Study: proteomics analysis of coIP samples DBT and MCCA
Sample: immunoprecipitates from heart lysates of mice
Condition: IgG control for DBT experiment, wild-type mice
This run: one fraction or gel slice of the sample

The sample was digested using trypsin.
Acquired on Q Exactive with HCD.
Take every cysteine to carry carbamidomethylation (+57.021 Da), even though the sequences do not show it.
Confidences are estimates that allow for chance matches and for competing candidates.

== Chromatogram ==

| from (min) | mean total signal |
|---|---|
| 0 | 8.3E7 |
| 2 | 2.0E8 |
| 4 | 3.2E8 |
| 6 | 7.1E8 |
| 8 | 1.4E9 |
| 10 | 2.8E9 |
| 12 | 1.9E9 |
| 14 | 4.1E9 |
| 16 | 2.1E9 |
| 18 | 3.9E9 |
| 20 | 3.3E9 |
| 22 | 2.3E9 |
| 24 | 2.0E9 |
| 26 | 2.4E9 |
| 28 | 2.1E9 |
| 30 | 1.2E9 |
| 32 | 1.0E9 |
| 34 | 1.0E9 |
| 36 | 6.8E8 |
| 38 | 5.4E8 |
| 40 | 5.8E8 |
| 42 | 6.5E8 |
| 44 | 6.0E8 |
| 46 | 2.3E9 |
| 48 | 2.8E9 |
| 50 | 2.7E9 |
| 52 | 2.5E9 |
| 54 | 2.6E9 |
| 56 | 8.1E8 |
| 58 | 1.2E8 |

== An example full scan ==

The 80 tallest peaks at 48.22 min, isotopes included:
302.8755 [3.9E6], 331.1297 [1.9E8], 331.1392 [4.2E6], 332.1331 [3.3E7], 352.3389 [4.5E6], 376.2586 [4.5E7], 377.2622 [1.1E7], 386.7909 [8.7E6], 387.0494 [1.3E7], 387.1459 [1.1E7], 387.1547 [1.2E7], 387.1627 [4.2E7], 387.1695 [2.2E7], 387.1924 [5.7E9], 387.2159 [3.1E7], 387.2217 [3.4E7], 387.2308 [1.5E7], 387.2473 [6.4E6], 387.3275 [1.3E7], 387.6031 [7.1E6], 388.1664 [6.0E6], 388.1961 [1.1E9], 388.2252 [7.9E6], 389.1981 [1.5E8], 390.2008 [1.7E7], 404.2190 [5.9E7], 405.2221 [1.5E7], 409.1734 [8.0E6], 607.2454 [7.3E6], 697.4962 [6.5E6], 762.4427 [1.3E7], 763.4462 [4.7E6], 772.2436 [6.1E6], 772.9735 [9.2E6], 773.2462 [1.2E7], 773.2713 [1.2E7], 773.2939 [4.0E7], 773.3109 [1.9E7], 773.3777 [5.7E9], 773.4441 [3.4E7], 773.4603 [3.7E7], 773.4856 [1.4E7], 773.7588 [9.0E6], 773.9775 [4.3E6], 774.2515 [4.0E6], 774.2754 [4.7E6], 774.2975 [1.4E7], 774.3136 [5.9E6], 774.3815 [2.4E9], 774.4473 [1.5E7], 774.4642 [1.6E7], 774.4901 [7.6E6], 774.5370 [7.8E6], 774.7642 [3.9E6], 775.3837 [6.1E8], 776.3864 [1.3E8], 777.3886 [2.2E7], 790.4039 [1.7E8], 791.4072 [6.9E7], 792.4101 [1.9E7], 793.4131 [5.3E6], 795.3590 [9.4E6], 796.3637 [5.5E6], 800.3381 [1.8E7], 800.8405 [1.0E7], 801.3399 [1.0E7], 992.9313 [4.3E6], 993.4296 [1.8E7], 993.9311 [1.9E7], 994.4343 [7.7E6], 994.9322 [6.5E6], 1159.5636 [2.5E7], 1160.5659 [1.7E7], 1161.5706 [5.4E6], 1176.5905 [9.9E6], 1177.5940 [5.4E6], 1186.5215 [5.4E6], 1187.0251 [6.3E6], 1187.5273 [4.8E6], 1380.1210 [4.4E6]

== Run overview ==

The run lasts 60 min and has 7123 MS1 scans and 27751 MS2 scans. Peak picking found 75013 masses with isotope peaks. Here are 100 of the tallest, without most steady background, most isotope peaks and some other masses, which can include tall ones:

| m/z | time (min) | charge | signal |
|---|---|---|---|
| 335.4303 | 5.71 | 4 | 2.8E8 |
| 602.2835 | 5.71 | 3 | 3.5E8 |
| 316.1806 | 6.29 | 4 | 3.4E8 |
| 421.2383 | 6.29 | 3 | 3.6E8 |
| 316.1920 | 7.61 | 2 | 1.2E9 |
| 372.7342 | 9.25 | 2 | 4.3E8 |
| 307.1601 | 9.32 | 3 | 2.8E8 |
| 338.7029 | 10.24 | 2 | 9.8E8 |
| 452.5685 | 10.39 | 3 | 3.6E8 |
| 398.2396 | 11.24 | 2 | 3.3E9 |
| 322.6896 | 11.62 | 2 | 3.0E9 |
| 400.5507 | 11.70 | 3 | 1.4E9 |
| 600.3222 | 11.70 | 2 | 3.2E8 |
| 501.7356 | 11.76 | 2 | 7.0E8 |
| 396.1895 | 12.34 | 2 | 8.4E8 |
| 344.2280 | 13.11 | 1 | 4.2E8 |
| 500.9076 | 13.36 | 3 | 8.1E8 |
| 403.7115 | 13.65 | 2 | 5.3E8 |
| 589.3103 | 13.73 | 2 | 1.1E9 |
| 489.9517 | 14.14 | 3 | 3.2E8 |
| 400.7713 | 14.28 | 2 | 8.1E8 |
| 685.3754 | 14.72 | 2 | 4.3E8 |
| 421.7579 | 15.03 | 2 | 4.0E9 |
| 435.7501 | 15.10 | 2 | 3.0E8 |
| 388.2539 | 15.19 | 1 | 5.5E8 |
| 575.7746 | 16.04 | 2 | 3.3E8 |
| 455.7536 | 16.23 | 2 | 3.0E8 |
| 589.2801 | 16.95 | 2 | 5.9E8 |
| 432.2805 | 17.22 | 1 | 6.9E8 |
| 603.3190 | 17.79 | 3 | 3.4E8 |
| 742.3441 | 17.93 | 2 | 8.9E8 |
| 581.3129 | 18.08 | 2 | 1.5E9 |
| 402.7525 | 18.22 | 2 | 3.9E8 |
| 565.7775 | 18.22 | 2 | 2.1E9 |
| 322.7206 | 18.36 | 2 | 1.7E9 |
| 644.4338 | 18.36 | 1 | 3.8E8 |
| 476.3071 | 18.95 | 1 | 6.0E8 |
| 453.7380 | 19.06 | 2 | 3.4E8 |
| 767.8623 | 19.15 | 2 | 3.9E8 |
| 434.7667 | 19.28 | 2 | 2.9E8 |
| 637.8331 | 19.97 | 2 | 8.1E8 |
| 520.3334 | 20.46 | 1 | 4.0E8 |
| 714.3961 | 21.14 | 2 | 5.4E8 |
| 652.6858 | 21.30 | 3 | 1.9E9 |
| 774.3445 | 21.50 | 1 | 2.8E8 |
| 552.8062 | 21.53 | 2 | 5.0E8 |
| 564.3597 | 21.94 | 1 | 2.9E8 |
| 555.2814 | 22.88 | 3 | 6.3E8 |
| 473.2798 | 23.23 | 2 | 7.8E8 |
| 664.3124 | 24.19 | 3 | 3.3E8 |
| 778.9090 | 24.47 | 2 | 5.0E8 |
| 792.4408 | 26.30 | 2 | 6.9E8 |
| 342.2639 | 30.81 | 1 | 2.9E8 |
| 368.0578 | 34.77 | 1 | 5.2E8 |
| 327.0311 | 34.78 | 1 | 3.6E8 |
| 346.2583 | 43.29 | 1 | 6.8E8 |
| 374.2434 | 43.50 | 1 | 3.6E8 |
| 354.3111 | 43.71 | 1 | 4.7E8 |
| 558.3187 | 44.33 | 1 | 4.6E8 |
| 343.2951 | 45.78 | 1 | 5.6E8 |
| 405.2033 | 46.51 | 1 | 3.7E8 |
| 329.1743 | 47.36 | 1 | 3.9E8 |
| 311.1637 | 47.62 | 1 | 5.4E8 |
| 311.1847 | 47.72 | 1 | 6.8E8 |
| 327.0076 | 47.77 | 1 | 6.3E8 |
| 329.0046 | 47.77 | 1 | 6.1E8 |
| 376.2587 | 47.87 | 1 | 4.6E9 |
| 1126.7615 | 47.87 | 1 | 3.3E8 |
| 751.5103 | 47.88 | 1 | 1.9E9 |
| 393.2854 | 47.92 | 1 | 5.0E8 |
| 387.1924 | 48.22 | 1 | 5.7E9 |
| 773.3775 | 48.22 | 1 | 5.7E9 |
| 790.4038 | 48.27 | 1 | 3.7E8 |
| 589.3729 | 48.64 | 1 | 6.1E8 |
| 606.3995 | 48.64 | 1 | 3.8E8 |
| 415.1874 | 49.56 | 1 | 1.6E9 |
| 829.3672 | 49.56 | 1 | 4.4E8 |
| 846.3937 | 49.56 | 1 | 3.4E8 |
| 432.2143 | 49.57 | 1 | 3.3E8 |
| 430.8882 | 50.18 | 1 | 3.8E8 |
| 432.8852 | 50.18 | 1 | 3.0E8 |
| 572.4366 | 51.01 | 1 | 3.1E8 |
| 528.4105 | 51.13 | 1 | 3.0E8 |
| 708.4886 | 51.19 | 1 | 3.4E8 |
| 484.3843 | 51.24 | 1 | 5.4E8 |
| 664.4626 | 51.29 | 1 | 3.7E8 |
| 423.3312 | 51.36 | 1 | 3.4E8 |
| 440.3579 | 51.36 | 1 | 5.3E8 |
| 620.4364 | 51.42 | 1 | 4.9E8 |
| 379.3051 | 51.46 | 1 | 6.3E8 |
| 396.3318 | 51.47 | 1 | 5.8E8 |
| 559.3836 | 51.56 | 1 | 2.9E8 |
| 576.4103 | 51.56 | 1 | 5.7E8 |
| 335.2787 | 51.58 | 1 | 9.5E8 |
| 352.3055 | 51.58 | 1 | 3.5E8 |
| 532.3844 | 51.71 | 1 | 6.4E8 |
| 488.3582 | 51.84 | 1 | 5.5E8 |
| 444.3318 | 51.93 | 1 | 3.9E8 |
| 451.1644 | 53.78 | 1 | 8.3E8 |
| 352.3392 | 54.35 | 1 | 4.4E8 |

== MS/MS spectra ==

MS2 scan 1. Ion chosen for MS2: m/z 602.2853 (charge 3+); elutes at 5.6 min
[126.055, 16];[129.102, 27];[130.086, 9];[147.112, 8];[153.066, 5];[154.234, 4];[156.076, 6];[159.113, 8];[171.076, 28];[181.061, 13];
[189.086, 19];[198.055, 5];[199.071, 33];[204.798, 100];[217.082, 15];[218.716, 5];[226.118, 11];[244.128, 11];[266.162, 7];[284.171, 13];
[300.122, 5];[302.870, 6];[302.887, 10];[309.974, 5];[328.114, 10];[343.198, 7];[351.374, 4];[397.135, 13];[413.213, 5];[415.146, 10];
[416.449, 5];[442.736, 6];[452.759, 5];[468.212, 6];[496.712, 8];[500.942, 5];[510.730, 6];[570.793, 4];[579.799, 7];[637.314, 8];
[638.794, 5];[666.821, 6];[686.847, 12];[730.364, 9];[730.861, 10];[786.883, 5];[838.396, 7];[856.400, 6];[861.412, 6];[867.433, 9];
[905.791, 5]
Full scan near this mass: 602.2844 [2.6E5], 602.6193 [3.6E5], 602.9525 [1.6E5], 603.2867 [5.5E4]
Possible sequences:
1. ESESVDKVM(ox)DQKEHK (confidence 99%)
Identified fragments: y1-H2O 129.102 | y1-NH3 130.086 | y1 147.112 | a2 189.086 | b2-H2O 199.071 | b2 217.082 | y2-H2O 266.162 | y2 284.171 | b3-H2O 328.114 | internal VDK 343.198 | y3 413.213 | b4-H2O 415.146 | y9-H2O²⁺ 570.793 | y9²⁺ 579.799 | y10²⁺ 637.314 | y11²⁺ 686.847 | y12²⁺ 730.364 | y12²⁺ 13C 730.861 | y14²⁺ 838.396 | b8-H2O 856.400 | y7-CH4SO 867.433

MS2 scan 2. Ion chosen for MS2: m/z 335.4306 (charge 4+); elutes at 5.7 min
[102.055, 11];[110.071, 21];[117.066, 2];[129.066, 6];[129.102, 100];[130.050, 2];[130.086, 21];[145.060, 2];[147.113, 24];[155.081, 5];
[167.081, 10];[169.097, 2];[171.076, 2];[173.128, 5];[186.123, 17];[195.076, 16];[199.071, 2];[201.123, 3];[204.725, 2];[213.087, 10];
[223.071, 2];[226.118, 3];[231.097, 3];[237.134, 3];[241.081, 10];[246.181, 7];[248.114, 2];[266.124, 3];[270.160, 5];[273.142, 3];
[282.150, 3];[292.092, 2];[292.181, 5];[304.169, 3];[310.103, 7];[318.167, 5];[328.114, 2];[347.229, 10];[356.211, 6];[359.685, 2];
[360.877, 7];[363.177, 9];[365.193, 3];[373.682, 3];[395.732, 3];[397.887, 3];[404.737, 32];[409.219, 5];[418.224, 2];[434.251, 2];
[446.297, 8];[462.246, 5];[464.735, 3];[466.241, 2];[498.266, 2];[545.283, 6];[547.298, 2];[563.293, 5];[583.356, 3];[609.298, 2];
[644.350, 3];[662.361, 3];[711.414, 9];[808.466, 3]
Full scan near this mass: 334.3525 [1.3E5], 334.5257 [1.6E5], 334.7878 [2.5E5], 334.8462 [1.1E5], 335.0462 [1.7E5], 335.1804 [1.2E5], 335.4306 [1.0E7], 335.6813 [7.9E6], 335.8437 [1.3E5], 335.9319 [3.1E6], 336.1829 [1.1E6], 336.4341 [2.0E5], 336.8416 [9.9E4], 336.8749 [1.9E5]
Possible sequences:
1. EESGKPGAHVTVK (confidence 99%)
Identified fragments: a1 102.055 | imm H 110.071 | internal SG-CO 117.066 | internal GA 129.066 | y1-H2O 129.102 | y1-NH3 130.086 | internal SG 145.060 | y1 147.113 | internal PG 155.081 | internal VT-CO 173.128 | internal GK 186.123 | internal VT 201.123 | internal PGA 226.118 | a2 231.097 | internal HV 237.134 | b2-H2O 241.081 | y2 246.181 | b5²⁺ 266.124 | y8³⁺ 270.160 | y5²⁺ 292.181 | b3-H2O 328.114 | y3 347.229 | y7²⁺ 356.211 | y11³⁺ 360.877 | internal PGAH 363.177 | internal GAHV 365.193 | y8-H2O²⁺ 395.732 | y8²⁺ 404.737 | internal AHVT 409.219 | y4 446.297 | internal PGAHV 462.246 | internal PGAHVT 563.293 | y5 583.356 | y7 711.414 | y8 808.466

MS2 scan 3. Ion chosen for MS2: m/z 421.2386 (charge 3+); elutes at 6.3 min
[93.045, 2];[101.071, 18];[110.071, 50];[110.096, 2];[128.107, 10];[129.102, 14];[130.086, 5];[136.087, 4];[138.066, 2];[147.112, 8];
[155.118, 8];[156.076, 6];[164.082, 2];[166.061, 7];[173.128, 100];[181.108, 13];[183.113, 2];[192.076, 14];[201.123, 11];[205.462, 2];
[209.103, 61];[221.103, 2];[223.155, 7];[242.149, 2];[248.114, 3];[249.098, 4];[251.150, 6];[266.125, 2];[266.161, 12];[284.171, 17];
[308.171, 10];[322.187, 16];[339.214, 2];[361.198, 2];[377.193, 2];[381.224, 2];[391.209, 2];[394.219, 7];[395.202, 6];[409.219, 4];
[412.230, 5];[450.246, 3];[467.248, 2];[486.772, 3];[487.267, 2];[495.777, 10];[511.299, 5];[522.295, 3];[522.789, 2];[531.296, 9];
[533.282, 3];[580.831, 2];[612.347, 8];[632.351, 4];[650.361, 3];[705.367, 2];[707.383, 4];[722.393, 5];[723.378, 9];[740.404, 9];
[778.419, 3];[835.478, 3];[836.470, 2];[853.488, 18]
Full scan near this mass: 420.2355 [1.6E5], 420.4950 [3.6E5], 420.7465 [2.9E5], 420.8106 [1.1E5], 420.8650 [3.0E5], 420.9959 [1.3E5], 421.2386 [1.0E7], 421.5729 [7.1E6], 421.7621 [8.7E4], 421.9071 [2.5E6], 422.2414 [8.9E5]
Possible sequences:
1. TVAHIQTVQHK (confidence 99%)
Identified fragments: imm Q 101.071 | imm H 110.071 | y1-H2O 129.102 | y1-NH3 130.086 | y1 147.112 | a2 173.128 | internal AH-CO 181.108 | b2-H2O 183.113 | b2 201.123 | internal AH 209.103 | internal HI-CO 223.155 | internal IQ 242.149 | internal HI 251.150 | internal QH 266.125 | y2-H2O 266.161 | y2 284.171 | internal VAH 308.171 | internal AHI 322.187 | a4 381.224 | b4-H2O 391.209 | y3-H2O 394.219 | y3-NH3 395.202 | b4 409.219 | y3 412.230 | internal AHIQ 450.246 | y8-H2O²⁺ 486.772 | y8-NH3²⁺ 487.267 | y8²⁺ 495.777 | y4 511.299 | y9²⁺ 531.296 | y10²⁺ 580.831 | y5 612.347 | b6-H2O 632.351 | b6 650.361 | y6-H2O 722.393 | y6-NH3 723.378 | y6 740.404 | y7-H2O 835.478 | y7 853.488

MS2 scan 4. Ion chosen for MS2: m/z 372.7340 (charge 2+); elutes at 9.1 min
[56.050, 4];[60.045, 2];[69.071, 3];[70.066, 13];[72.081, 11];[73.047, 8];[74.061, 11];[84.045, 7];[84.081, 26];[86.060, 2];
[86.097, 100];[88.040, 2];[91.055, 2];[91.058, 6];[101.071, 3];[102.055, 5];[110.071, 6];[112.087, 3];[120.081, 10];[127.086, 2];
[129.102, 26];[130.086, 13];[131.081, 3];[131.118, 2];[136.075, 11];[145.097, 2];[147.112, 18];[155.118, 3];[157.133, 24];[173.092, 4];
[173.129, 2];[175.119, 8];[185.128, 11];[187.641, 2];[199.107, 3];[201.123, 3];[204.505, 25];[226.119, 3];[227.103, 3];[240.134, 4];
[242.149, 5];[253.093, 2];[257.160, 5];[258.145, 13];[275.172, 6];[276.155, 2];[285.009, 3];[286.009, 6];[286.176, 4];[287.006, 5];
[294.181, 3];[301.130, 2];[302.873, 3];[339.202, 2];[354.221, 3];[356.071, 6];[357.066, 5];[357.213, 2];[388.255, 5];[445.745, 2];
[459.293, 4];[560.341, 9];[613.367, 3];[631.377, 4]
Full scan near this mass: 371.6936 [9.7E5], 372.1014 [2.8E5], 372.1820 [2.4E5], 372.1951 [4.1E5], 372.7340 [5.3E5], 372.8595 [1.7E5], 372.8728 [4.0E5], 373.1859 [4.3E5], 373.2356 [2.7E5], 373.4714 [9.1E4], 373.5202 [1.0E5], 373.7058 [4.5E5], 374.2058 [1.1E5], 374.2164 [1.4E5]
Possible sequences:
1. LATALQK (confidence 99%)
Identified fragments: imm T 74.061 | imm Q-NH3 84.045 | imm K-NH3 84.081 | imm L/I 86.097 | imm Q 101.071 | y1-H2O 129.102 | y1-NH3 130.086 | internal AT-CO 145.097 | y1 147.112 | a2 157.133 | internal AT 173.092 | b2 185.128 | internal LQ 242.149 | y2-H2O 257.160 | y2-NH3 258.145 | y2 275.172 | b3 286.176 | b4-H2O 339.202 | b4 357.213 | y3 388.255 | y4 459.293 | y5 560.341 | y6-H2O 613.367 | y6 631.377

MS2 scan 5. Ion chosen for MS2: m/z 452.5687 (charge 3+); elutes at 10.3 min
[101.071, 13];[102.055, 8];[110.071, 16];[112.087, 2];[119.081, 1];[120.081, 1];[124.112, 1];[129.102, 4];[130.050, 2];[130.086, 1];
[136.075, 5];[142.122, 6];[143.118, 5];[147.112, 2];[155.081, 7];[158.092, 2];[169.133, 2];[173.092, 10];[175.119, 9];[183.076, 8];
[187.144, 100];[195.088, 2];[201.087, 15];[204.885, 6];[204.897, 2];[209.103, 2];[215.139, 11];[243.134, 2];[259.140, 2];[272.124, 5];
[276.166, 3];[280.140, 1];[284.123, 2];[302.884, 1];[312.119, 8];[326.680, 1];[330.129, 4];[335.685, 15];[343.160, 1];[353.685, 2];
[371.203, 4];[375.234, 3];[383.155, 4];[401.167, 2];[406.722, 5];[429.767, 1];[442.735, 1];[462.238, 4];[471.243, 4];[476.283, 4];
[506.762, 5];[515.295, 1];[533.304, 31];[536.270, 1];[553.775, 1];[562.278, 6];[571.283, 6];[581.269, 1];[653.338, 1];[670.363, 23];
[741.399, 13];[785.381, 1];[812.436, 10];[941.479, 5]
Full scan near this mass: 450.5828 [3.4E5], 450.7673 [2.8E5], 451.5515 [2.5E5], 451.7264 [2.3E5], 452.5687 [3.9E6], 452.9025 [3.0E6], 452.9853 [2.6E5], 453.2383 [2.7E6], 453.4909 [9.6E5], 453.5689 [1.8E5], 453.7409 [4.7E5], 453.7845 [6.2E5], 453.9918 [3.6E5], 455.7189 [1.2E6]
Possible sequences:
1. TIEAEAAHGTVTR (confidence 99%)
Identified fragments: imm E 102.055 | imm H 110.071 | imm R-NH3 112.087 | y1-NH3 158.092 | internal EA-CO 173.092 | y1 175.119 | internal EA-H2O 183.076 | a2 187.144 | internal HG 195.088 | internal EA 201.087 | internal AH 209.103 | b2 215.139 | internal IE 243.134 | y2-NH3 259.140 | internal AEA 272.124 | y2 276.166 | internal AAH 280.140 | internal EAE-H2O 312.119 | y6-H2O²⁺ 326.680 | internal EAE 330.129 | y6²⁺ 335.685 | internal AEAA 343.160 | y7²⁺ 371.203 | y3 375.234 | internal EAEA 401.167 | y8²⁺ 406.722 | y9-H2O²⁺ 462.238 | y9²⁺ 471.243 | y4 476.283 | y10²⁺ 506.762 | y5-H2O 515.295 | y5 533.304 | y11-H2O²⁺ 562.278 | y11²⁺ 571.283 | y6-NH3 653.338 | y6 670.363 | y7 741.399 | y8 812.436 | y9 941.479

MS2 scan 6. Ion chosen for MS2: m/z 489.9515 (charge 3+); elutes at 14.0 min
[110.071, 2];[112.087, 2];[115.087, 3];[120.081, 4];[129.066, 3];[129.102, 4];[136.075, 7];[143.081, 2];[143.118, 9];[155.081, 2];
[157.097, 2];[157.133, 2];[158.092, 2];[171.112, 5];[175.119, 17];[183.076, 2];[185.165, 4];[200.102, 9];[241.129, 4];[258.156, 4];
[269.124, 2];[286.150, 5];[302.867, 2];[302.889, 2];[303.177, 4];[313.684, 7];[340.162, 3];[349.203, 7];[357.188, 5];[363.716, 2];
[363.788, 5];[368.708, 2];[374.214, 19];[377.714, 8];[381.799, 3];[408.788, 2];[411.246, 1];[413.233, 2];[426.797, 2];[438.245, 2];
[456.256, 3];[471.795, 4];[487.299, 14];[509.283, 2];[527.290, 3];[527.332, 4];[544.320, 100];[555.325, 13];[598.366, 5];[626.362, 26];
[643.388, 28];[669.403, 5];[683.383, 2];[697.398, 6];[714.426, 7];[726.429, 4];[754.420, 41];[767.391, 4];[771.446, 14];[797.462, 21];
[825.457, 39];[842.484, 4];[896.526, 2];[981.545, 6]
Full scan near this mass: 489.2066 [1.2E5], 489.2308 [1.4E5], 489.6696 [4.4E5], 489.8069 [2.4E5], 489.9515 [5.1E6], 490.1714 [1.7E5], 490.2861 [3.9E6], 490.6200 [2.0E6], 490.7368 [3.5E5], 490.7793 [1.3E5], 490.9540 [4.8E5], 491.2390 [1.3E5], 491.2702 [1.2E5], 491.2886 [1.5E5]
Possible sequences:
1. TRPTVAAGAVGLAQR (confidence 99%)
Identified fragments: imm R-NH3 112.087 | internal AA-CO 115.087 | internal AG 129.066 | internal VG-CO 129.102 | internal AA 143.081 | internal VA-CO 143.118 | internal VG 157.097 | y1-NH3 158.092 | internal VA 171.112 | y1 175.119 | internal AQ 200.102 | b2-NH3 241.129 | b2 258.156 | y2-NH3 286.150 | y2 303.177 | b6²⁺ 313.684 | b7²⁺ 349.203 | y3-NH3 357.188 | b8-H2O²⁺ 368.708 | y3 374.214 | b8²⁺ 377.714 | b9²⁺ 413.233 | b4-H2O 438.245 | b4 456.256 | y4 487.299 | y5-NH3 527.290 | a5 527.332 | y5 544.320 | b5 555.325 | a6 598.366 | b6 626.362 | y6 643.388 | a7 669.403 | b7 697.398 | y7 714.426 | a8 726.429 | b8 754.420 | y8 771.446 | a9 797.462 | b9 825.457 | y9 842.484 | b11 981.545

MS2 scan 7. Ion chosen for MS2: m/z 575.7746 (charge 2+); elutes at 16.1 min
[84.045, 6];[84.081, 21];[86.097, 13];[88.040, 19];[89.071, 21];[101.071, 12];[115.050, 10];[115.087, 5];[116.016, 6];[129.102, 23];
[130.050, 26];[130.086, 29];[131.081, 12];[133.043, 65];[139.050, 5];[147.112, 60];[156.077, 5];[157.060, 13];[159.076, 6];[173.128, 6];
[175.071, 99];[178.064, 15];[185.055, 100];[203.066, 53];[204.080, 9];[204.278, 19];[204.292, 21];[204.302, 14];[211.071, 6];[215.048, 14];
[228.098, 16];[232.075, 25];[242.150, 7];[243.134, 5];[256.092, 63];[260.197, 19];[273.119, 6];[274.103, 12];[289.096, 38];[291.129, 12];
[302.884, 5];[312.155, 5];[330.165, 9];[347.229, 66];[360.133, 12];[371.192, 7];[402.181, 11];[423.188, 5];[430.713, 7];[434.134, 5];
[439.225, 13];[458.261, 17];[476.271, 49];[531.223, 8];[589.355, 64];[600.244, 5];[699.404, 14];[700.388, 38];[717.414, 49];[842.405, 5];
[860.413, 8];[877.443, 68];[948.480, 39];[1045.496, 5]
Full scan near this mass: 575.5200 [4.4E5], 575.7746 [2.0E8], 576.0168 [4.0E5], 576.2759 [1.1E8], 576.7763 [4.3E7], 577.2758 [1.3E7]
Possible sequences:
1. DSACQLESLK (confidence 99%)
Identified fragments: imm E-H2O 84.045 | imm K-NH3 84.081 | imm L/I 86.097 | a1 88.040 | imm Q 101.071 | y1-H2O 129.102 | y1-NH3 130.086 | internal SA-CO 131.081 | imm C(cam) 133.043 | y1 147.112 | internal SA 159.076 | a2 175.071 | b2-H2O 185.055 | b2 203.066 | internal AC-CO 204.080 | internal AC 232.075 | internal QL 242.150 | internal LE 243.134 | b3-H2O 256.092 | y2 260.197 | b3 274.103 | internal CQ 289.096 | internal LES-H2O 312.155 | internal LES 330.165 | y3 347.229 | internal ACQ 360.133 | internal QLE 371.192 | internal CQL 402.181 | y7-NH3²⁺ 430.713 | b4 434.134 | y7²⁺ 439.225 | y4-H2O 458.261 | y4 476.271 | internal CQLE 531.223 | y5 589.355 | y6-H2O 699.404 | y6-NH3 700.388 | y6 717.414 | y7-NH3 860.413 | y7 877.443 | y8 948.480

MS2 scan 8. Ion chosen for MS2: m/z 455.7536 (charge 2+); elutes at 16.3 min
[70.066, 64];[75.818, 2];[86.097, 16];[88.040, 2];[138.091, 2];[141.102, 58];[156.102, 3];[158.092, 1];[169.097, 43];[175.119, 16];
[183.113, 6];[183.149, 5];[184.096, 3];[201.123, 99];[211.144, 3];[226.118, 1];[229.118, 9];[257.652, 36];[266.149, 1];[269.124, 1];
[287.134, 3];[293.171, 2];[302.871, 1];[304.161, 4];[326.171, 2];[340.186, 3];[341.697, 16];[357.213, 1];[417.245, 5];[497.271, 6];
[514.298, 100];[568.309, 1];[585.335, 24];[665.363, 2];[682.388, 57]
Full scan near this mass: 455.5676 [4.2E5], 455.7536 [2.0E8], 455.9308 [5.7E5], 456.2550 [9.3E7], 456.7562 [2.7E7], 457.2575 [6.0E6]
Possible sequences:
1. DLPAPIER (confidence 99%)
Identified fragments: imm P 70.066 | imm L/I 86.097 | a1 88.040 | internal PA-CO 141.102 | y1-NH3 158.092 | internal PA 169.097 | y1 175.119 | internal LP-CO 183.149 | a2 201.123 | internal LP 211.144 | b2 229.118 | y4²⁺ 257.652 | internal PAP 266.149 | y2-NH3 287.134 | y5²⁺ 293.171 | y2 304.161 | b3 326.171 | internal PIE 340.186 | y6²⁺ 341.697 | y3 417.245 | y4-NH3 497.271 | y4 514.298 | y5-NH3 568.309 | y5 585.335 | y6-NH3 665.363 | y6 682.388

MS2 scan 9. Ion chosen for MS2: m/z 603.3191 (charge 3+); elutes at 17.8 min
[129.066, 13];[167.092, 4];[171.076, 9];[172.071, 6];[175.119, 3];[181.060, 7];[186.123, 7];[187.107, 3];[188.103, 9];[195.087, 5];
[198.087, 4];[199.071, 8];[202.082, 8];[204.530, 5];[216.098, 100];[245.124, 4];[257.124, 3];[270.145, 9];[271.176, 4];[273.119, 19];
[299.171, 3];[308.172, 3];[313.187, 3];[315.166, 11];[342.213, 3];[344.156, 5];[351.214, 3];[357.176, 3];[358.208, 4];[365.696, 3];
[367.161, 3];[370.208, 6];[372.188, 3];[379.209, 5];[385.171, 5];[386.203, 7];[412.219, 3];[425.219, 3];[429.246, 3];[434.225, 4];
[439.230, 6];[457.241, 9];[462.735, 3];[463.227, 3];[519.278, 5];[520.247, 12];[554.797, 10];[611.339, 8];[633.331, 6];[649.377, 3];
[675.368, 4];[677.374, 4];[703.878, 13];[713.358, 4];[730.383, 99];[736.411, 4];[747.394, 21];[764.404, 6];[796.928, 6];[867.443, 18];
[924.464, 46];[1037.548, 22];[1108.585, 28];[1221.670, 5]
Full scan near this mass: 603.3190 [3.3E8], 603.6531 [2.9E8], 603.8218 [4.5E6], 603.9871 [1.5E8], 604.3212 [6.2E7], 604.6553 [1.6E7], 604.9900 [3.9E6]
Possible sequences:
1. TNVSGGAIALGHPLGGSGSR (confidence 99%)
Identified fragments: internal GA 129.066 | internal GH-CO 167.092 | y1 175.119 | internal VS 187.107 | a2 188.103 | internal GH 195.087 | b2-H2O 198.087 | b2-NH3 199.071 | internal SGG 202.082 | b2 216.098 | y2-NH3 245.124 | internal SGGA 273.119 | internal GGAI 299.171 | internal LGH 308.172 | internal GAIA 313.187 | b3 315.166 | y8²⁺ 365.696 | internal ALGH 379.209 | b4-NH3 385.171 | internal PLGGS 412.219 | y9-H2O²⁺ 425.219 | y9²⁺ 434.225 | y10²⁺ 462.735 | y5 463.227 | y11²⁺ 519.278 | y6 520.247 | y12²⁺ 554.797 | y13²⁺ 611.339 | y7 633.331 | y15²⁺ 675.368 | y16²⁺ 703.878 | y8-NH3 713.358 | y8 730.383 | y17²⁺ 747.394 | y18²⁺ 796.928 | y9 867.443 | y10 924.464 | y11 1037.548 | y12 1108.585 | y13 1221.670

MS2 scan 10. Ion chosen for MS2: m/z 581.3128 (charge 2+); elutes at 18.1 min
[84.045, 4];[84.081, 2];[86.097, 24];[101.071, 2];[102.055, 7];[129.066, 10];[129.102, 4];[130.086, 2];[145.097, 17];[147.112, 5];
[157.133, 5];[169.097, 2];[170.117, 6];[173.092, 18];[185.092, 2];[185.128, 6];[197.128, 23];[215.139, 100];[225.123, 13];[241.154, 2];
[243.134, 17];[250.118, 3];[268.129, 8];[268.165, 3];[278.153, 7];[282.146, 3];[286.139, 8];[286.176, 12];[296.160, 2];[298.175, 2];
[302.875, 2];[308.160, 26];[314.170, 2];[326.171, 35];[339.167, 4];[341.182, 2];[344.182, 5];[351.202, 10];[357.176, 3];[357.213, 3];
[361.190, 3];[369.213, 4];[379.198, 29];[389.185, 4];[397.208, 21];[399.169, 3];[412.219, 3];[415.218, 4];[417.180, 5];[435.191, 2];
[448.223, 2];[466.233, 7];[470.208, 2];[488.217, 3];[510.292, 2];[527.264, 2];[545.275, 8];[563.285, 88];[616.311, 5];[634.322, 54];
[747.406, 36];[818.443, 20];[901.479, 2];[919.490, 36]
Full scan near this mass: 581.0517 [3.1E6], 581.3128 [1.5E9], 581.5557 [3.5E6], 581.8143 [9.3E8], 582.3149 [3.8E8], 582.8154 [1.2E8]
Possible sequences:
1. EITALAPSTMK (confidence 99%)
Identified fragments: imm E-H2O 84.045 | imm K-NH3 84.081 | imm L/I 86.097 | a1 102.055 | y1-H2O 129.102 | y1-NH3 130.086 | internal TA-CO 145.097 | y1 147.112 | internal AL-CO 157.133 | internal AP 169.097 | internal TA 173.092 | internal PS 185.092 | internal AL 185.128 | a2 215.139 | b2-H2O 225.123 | b2 243.134 | internal PST-H2O 268.129 | internal ITA-H2O 268.165 | y2 278.153 | y5²⁺ 282.146 | internal PST 286.139 | internal ITA 286.176 | b3-H2O 326.171 | b3 344.182 | internal APST 357.176 | internal TALA 357.213 | y3-H2O 361.190 | internal LAPS 369.213 | y3 379.198 | b4-H2O 397.208 | b4 415.218 | internal PSTM 417.180 | y4-H2O 448.223 | y4 466.233 | b5-H2O 510.292 | y5-H2O 545.275 | y5 563.285 | y6-H2O 616.311 | y6 634.322 | y7 747.406 | y8 818.443 | y9-H2O 901.479 | y9 919.490

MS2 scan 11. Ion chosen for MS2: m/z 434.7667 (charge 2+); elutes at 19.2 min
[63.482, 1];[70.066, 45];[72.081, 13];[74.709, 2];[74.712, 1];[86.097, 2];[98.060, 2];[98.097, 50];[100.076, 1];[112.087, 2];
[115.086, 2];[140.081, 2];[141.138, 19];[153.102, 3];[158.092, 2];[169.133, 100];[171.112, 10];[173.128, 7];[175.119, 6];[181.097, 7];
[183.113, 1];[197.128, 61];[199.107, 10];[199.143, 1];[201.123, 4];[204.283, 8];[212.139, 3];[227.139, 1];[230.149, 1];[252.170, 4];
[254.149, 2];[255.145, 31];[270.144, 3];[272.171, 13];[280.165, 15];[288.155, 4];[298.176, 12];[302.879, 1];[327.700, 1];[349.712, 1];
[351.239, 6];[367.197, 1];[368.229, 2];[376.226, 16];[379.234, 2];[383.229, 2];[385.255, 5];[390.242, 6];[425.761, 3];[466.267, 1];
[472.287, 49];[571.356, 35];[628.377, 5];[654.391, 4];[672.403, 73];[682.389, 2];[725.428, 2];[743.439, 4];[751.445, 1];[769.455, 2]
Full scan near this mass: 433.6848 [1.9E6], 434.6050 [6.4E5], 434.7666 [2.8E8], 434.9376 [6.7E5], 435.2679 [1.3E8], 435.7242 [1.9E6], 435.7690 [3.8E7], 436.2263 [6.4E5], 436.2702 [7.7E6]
Possible sequences:
1. (+26)-VATVSLPR (confidence 85%)
Identified fragments: imm P 70.066 | imm V 72.081 | imm L/I 86.097 | a1 98.097 | imm R-NH3 112.087 | y1-NH3 158.092 | a2 169.133 | internal TV-CO 173.128 | y1 175.119 | internal TV-H2O 183.113 | b2 197.128 | internal TV 201.123 | y2-NH3 255.145 | internal TVS-H2O 270.144 | y2 272.171 | b3-H2O 280.165 | internal TVS 288.155 | b3 298.176 | y6-H2O²⁺ 327.700 | y3-NH3 368.229 | b4-H2O 379.234 | y3 385.255 | precursor-H2O²⁺ 425.761 | b5-H2O 466.267 | y4 472.287 | y5 571.356 | y6-H2O 654.391 | y6 672.403 | y7-H2O 725.428 | y7 743.439

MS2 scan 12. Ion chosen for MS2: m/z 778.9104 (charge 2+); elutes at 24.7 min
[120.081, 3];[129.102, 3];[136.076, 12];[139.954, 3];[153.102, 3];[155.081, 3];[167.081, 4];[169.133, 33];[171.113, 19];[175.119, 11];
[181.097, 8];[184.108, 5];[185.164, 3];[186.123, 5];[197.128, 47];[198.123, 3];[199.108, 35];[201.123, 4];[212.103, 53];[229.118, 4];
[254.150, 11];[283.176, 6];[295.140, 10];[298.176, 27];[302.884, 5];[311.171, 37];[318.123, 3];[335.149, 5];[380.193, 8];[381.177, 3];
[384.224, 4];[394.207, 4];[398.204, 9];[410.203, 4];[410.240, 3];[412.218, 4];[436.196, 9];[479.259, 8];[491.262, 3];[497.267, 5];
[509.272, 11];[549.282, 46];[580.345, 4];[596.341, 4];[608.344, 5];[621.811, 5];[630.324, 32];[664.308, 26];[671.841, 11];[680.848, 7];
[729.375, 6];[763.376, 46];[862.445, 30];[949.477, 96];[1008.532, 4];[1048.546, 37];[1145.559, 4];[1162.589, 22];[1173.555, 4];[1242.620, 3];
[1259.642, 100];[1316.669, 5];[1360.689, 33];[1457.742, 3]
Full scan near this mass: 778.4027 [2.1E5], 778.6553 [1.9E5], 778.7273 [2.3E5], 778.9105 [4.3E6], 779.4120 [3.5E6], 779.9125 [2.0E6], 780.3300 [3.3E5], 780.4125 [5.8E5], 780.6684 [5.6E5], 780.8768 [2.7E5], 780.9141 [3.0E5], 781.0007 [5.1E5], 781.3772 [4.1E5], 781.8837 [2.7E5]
Possible sequences:
1. VPTPNVSVVDLTCR (confidence 99%)
Identified fragments: a2 169.133 | internal PT-CO 171.113 | y1 175.119 | internal PT-H2O 181.097 | internal PN-CO 184.108 | b2 197.128 | internal PT 199.108 | internal DL-CO 201.123 | internal PN 212.103 | internal DL 229.118 | b3 298.176 | internal PNV 311.171 | y2-NH3 318.123 | y2 335.149 | internal PNVS 398.204 | internal PTPN 410.203 | internal TPNV 412.218 | y3 436.196 | b5-H2O 491.262 | b5 509.272 | y4 549.282 | a6 580.345 | internal PNVSVV 596.341 | b6 608.344 | y11-NH3²⁺ 621.811 | y11²⁺ 630.324 | y5 664.308 | y12-H2O²⁺ 671.841 | y12²⁺ 680.848 | y13²⁺ 729.375 | y6 763.376 | y7 862.445 | y8 949.477 | b10 1008.532 | y9 1048.546 | y10-NH3 1145.559 | y10 1162.589 | y11-NH3 1242.620 | y11 1259.642 | y12 1360.689 | y13 1457.742

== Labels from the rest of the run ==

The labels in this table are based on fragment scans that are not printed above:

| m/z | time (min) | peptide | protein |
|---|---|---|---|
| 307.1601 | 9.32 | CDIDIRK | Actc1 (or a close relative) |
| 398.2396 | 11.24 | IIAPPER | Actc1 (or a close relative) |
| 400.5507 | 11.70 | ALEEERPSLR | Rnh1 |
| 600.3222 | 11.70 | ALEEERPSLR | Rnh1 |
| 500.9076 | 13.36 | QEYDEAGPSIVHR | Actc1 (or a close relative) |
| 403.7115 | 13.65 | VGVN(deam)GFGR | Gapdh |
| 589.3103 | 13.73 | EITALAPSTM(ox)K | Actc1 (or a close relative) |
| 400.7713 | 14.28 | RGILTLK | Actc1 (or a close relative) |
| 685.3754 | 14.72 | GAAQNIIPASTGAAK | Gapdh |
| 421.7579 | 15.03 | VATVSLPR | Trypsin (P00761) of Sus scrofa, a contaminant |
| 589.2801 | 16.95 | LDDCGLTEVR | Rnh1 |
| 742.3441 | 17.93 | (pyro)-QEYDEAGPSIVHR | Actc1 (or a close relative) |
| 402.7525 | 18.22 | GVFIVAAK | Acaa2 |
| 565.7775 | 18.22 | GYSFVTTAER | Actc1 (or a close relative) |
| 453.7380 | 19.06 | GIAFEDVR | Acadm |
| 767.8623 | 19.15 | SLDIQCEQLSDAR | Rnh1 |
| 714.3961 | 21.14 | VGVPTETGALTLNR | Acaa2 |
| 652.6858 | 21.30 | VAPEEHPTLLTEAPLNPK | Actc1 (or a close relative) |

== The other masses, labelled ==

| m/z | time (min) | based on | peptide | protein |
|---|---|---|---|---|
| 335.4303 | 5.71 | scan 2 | EESGKPGAHVTVK | Hnrnpa2b1 |
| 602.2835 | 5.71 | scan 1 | ESESVDKVM(ox)DQKEHK | Hnrnpd |
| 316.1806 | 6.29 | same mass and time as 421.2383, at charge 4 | TVAHIQTVQHK | Acadl |
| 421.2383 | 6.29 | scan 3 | TVAHIQTVQHK | Acadl |
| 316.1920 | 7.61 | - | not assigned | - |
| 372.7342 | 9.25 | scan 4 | LATALQK | Tpm1 (or a close relative) |
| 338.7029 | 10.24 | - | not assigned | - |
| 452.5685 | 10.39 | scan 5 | TIEAEAAHGTVTR | Idh2 |
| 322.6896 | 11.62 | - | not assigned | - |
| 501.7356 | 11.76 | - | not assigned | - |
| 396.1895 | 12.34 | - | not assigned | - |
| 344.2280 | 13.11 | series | probably an ethoxylated polymer, one of a series with steps of C2H4O | - |
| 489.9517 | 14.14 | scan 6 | TRPTVAAGAVGLAQR | Acadm |
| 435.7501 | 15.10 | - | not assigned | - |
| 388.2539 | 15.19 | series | probably an ethoxylated polymer, one of a series with steps of C2H4O | - |
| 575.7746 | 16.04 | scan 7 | DSACQLESLK | Rnh1 |
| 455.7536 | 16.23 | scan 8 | DLPAPIER | Ighg2a (or a close relative) |
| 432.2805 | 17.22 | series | probably an ethoxylated polymer, one of a series with steps of C2H4O | - |
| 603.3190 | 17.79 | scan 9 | TNVSGGAIALGHPLGGSGSR | Acaa2 |
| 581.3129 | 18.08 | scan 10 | EITALAPSTMK | Actc1 (or a close relative) |
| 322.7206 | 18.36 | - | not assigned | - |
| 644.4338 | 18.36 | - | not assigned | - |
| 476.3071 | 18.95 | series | probably an ethoxylated polymer, one of a series with steps of C2H4O | - |
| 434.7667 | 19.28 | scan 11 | (+26)-VATVSLPR | Trypsin (P00761) of Sus scrofa, a contaminant |
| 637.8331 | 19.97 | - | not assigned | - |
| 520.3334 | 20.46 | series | probably an ethoxylated polymer, one of a series with steps of C2H4O | - |
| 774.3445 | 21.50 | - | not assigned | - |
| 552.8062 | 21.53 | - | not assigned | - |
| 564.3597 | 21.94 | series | probably an ethoxylated polymer, one of a series with steps of C2H4O | - |
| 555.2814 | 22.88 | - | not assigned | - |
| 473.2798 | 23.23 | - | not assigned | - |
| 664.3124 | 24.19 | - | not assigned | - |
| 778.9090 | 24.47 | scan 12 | VPTPNVSVVDLTCR | Gapdh (or a close relative) |
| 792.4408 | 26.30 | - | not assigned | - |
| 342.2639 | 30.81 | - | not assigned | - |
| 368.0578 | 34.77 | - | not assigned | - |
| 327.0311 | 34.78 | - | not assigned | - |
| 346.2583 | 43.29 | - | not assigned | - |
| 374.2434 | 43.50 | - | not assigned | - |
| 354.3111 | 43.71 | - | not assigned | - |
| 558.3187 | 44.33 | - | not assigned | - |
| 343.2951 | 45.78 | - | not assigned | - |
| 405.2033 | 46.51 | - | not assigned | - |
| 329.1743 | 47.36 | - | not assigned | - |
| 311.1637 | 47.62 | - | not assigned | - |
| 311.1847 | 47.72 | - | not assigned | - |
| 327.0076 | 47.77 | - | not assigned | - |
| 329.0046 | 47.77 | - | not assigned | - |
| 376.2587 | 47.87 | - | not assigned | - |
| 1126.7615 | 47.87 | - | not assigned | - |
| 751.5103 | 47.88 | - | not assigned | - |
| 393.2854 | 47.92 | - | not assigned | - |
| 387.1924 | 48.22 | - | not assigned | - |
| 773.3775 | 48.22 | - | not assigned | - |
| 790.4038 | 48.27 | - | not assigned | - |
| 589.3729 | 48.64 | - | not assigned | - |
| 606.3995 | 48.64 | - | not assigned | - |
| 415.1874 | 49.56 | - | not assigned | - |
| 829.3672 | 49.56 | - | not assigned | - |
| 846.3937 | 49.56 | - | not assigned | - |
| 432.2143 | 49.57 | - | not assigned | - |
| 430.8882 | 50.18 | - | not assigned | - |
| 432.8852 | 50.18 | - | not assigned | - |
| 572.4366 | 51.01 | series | probably an ethoxylated polymer, one of a series with steps of C2H4O | - |
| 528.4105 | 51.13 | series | probably an ethoxylated polymer, one of a series with steps of C2H4O | - |
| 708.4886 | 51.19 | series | probably an ethoxylated polymer, one of a series with steps of C2H4O | - |
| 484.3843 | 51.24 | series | probably an ethoxylated polymer, one of a series with steps of C2H4O | - |
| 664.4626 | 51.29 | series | probably an ethoxylated polymer, one of a series with steps of C2H4O | - |
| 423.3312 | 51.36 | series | probably an ethoxylated polymer, one of a series with steps of C2H4O | - |
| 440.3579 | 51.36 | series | probably an ethoxylated polymer, one of a series with steps of C2H4O | - |
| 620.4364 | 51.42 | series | probably an ethoxylated polymer, one of a series with steps of C2H4O | - |
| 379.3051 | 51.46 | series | probably an ethoxylated polymer, one of a series with steps of C2H4O | - |
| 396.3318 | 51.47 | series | probably an ethoxylated polymer, one of a series with steps of C2H4O | - |
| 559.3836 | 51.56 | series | probably an ethoxylated polymer, one of a series with steps of C2H4O | - |
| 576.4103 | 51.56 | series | probably an ethoxylated polymer, one of a series with steps of C2H4O | - |
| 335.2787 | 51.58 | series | probably an ethoxylated polymer, one of a series with steps of C2H4O | - |
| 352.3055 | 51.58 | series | probably an ethoxylated polymer, one of a series with steps of C2H4O | - |
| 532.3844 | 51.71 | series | probably an ethoxylated polymer, one of a series with steps of C2H4O | - |
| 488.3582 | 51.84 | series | probably an ethoxylated polymer, one of a series with steps of C2H4O | - |
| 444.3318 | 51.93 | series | probably an ethoxylated polymer, one of a series with steps of C2H4O | - |
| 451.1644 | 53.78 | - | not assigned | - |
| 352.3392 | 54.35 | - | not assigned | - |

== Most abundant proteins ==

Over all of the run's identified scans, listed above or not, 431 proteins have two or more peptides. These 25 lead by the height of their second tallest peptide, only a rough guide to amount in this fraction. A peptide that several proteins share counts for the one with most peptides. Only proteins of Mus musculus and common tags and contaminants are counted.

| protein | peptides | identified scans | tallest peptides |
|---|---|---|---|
| Actin, alpha cardiac muscle 1 (Actc1, P68033) (or a close relative) | 74 | 385 | 3.3E9 2.4E9 2.1E9 |
| Ribonuclease inhibitor (Rnh1, Q91VI7) | 16 | 66 | 1.4E9 5.9E8 5.1E8 |
| Glyceraldehyde-3-phosphate dehydrogenase (Gapdh, P16858) | 36 | 143 | 5.3E8 5.0E8 4.4E8 |
| 3-ketoacyl-CoA thiolase, mitochondrial (Acaa2, Q8BWT1) | 36 | 140 | 5.4E8 3.9E8 3.4E8 |
| Medium-chain specific acyl-CoA dehydrogenase, mitochondrial (Acadm, P45952) | 32 | 119 | 3.4E8 3.2E8 2.4E8 |
| Immunoglobulin heavy constant gamma 2A (Ighg2a, P01865) (or a close relative) | 20 | 72 | 4.1E8 3.0E8 1.1E8 |
| Isocitrate dehydrogenase [NADP], mitochondrial (Idh2, P54071) | 33 | 116 | 3.6E8 2.4E8 2.2E8 |
| Long-chain specific acyl-CoA dehydrogenase, mitochondrial (Acadl, P51174) | 31 | 137 | 3.6E8 2.2E8 2.0E8 |
| Heterogeneous nuclear ribonucleoproteins A2/B1 (Hnrnpa2b1, O88569) | 36 | 111 | 2.8E8 2.2E8 1.6E8 |
| Tropomyosin alpha-1 chain (Tpm1, P58771) | 51 | 153 | 4.3E8 1.7E8 1.6E8 |
| Heterogeneous nuclear ribonucleoprotein D0 (Hnrnpd, Q60668) | 18 | 45 | 3.5E8 1.6E8 1.1E8 |
| Albumin (ALB, P02769, Bos taurus), a common contaminant | 50 | 123 | 1.9E8 1.5E8 1.2E8 |
| Acetyl-CoA acetyltransferase, mitochondrial (Acat1, Q8QZT1) | 26 | 74 | 1.6E8 1.2E8 9.7E7 |
| Heterogeneous nuclear ribonucleoprotein A3 (Hnrnpa3, Q8BG05) | 30 | 87 | 2.2E8 1.1E8 8.9E7 |
| Elongation factor Tu, mitochondrial (Tufm, Q8BFR5) | 28 | 64 | 1.3E8 1.0E8 8.7E7 |
| Keratin, type I cytoskeletal 10 (KRT10, P13645, Homo sapiens), a common contaminant | 33 | 75 | 1.2E8 9.7E7 9.2E7 |
| Trifunctional enzyme subunit beta, mitochondrial (Hadhb, Q99JY0) | 29 | 65 | 1.0E8 9.6E7 9.0E7 |
| Isocitrate dehydrogenase [NAD] subunit, mitochondrial (Idh3b, Q91VA7) | 22 | 55 | 1.0E8 9.4E7 9.2E7 |
| Electron transfer flavoprotein subunit alpha, mitochondrial (Etfa, Q99LC5) | 18 | 61 | 1.1E8 9.0E7 6.9E7 |
| Keratin, type II cytoskeletal 1 (KRT1, P04264, Homo sapiens), a common contaminant | 38 | 83 | 1.1E8 8.9E7 8.8E7 |
| ADP/ATP translocase 1 (Slc25a4, P48962) | 23 | 44 | 1.2E8 8.4E7 6.1E7 |
| Actin, cytoplasmic 2 (Actg1, P63260) | 11 | 31 | 1.9E8 8.2E7 2.6E7 |
| Cytochrome b-c1 complex subunit 2, mitochondrial (Uqcrc2, Q9DB77) | 20 | 59 | 8.1E7 6.6E7 6.5E7 |
| Troponin T, cardiac muscle (Tnnt2, P50752) | 15 | 34 | 7.2E7 6.6E7 6.5E7 |
| Trypsin (P00761, Sus scrofa), a common contaminant | 12 | 66 | 4.0E9 6.0E7 1.9E7 |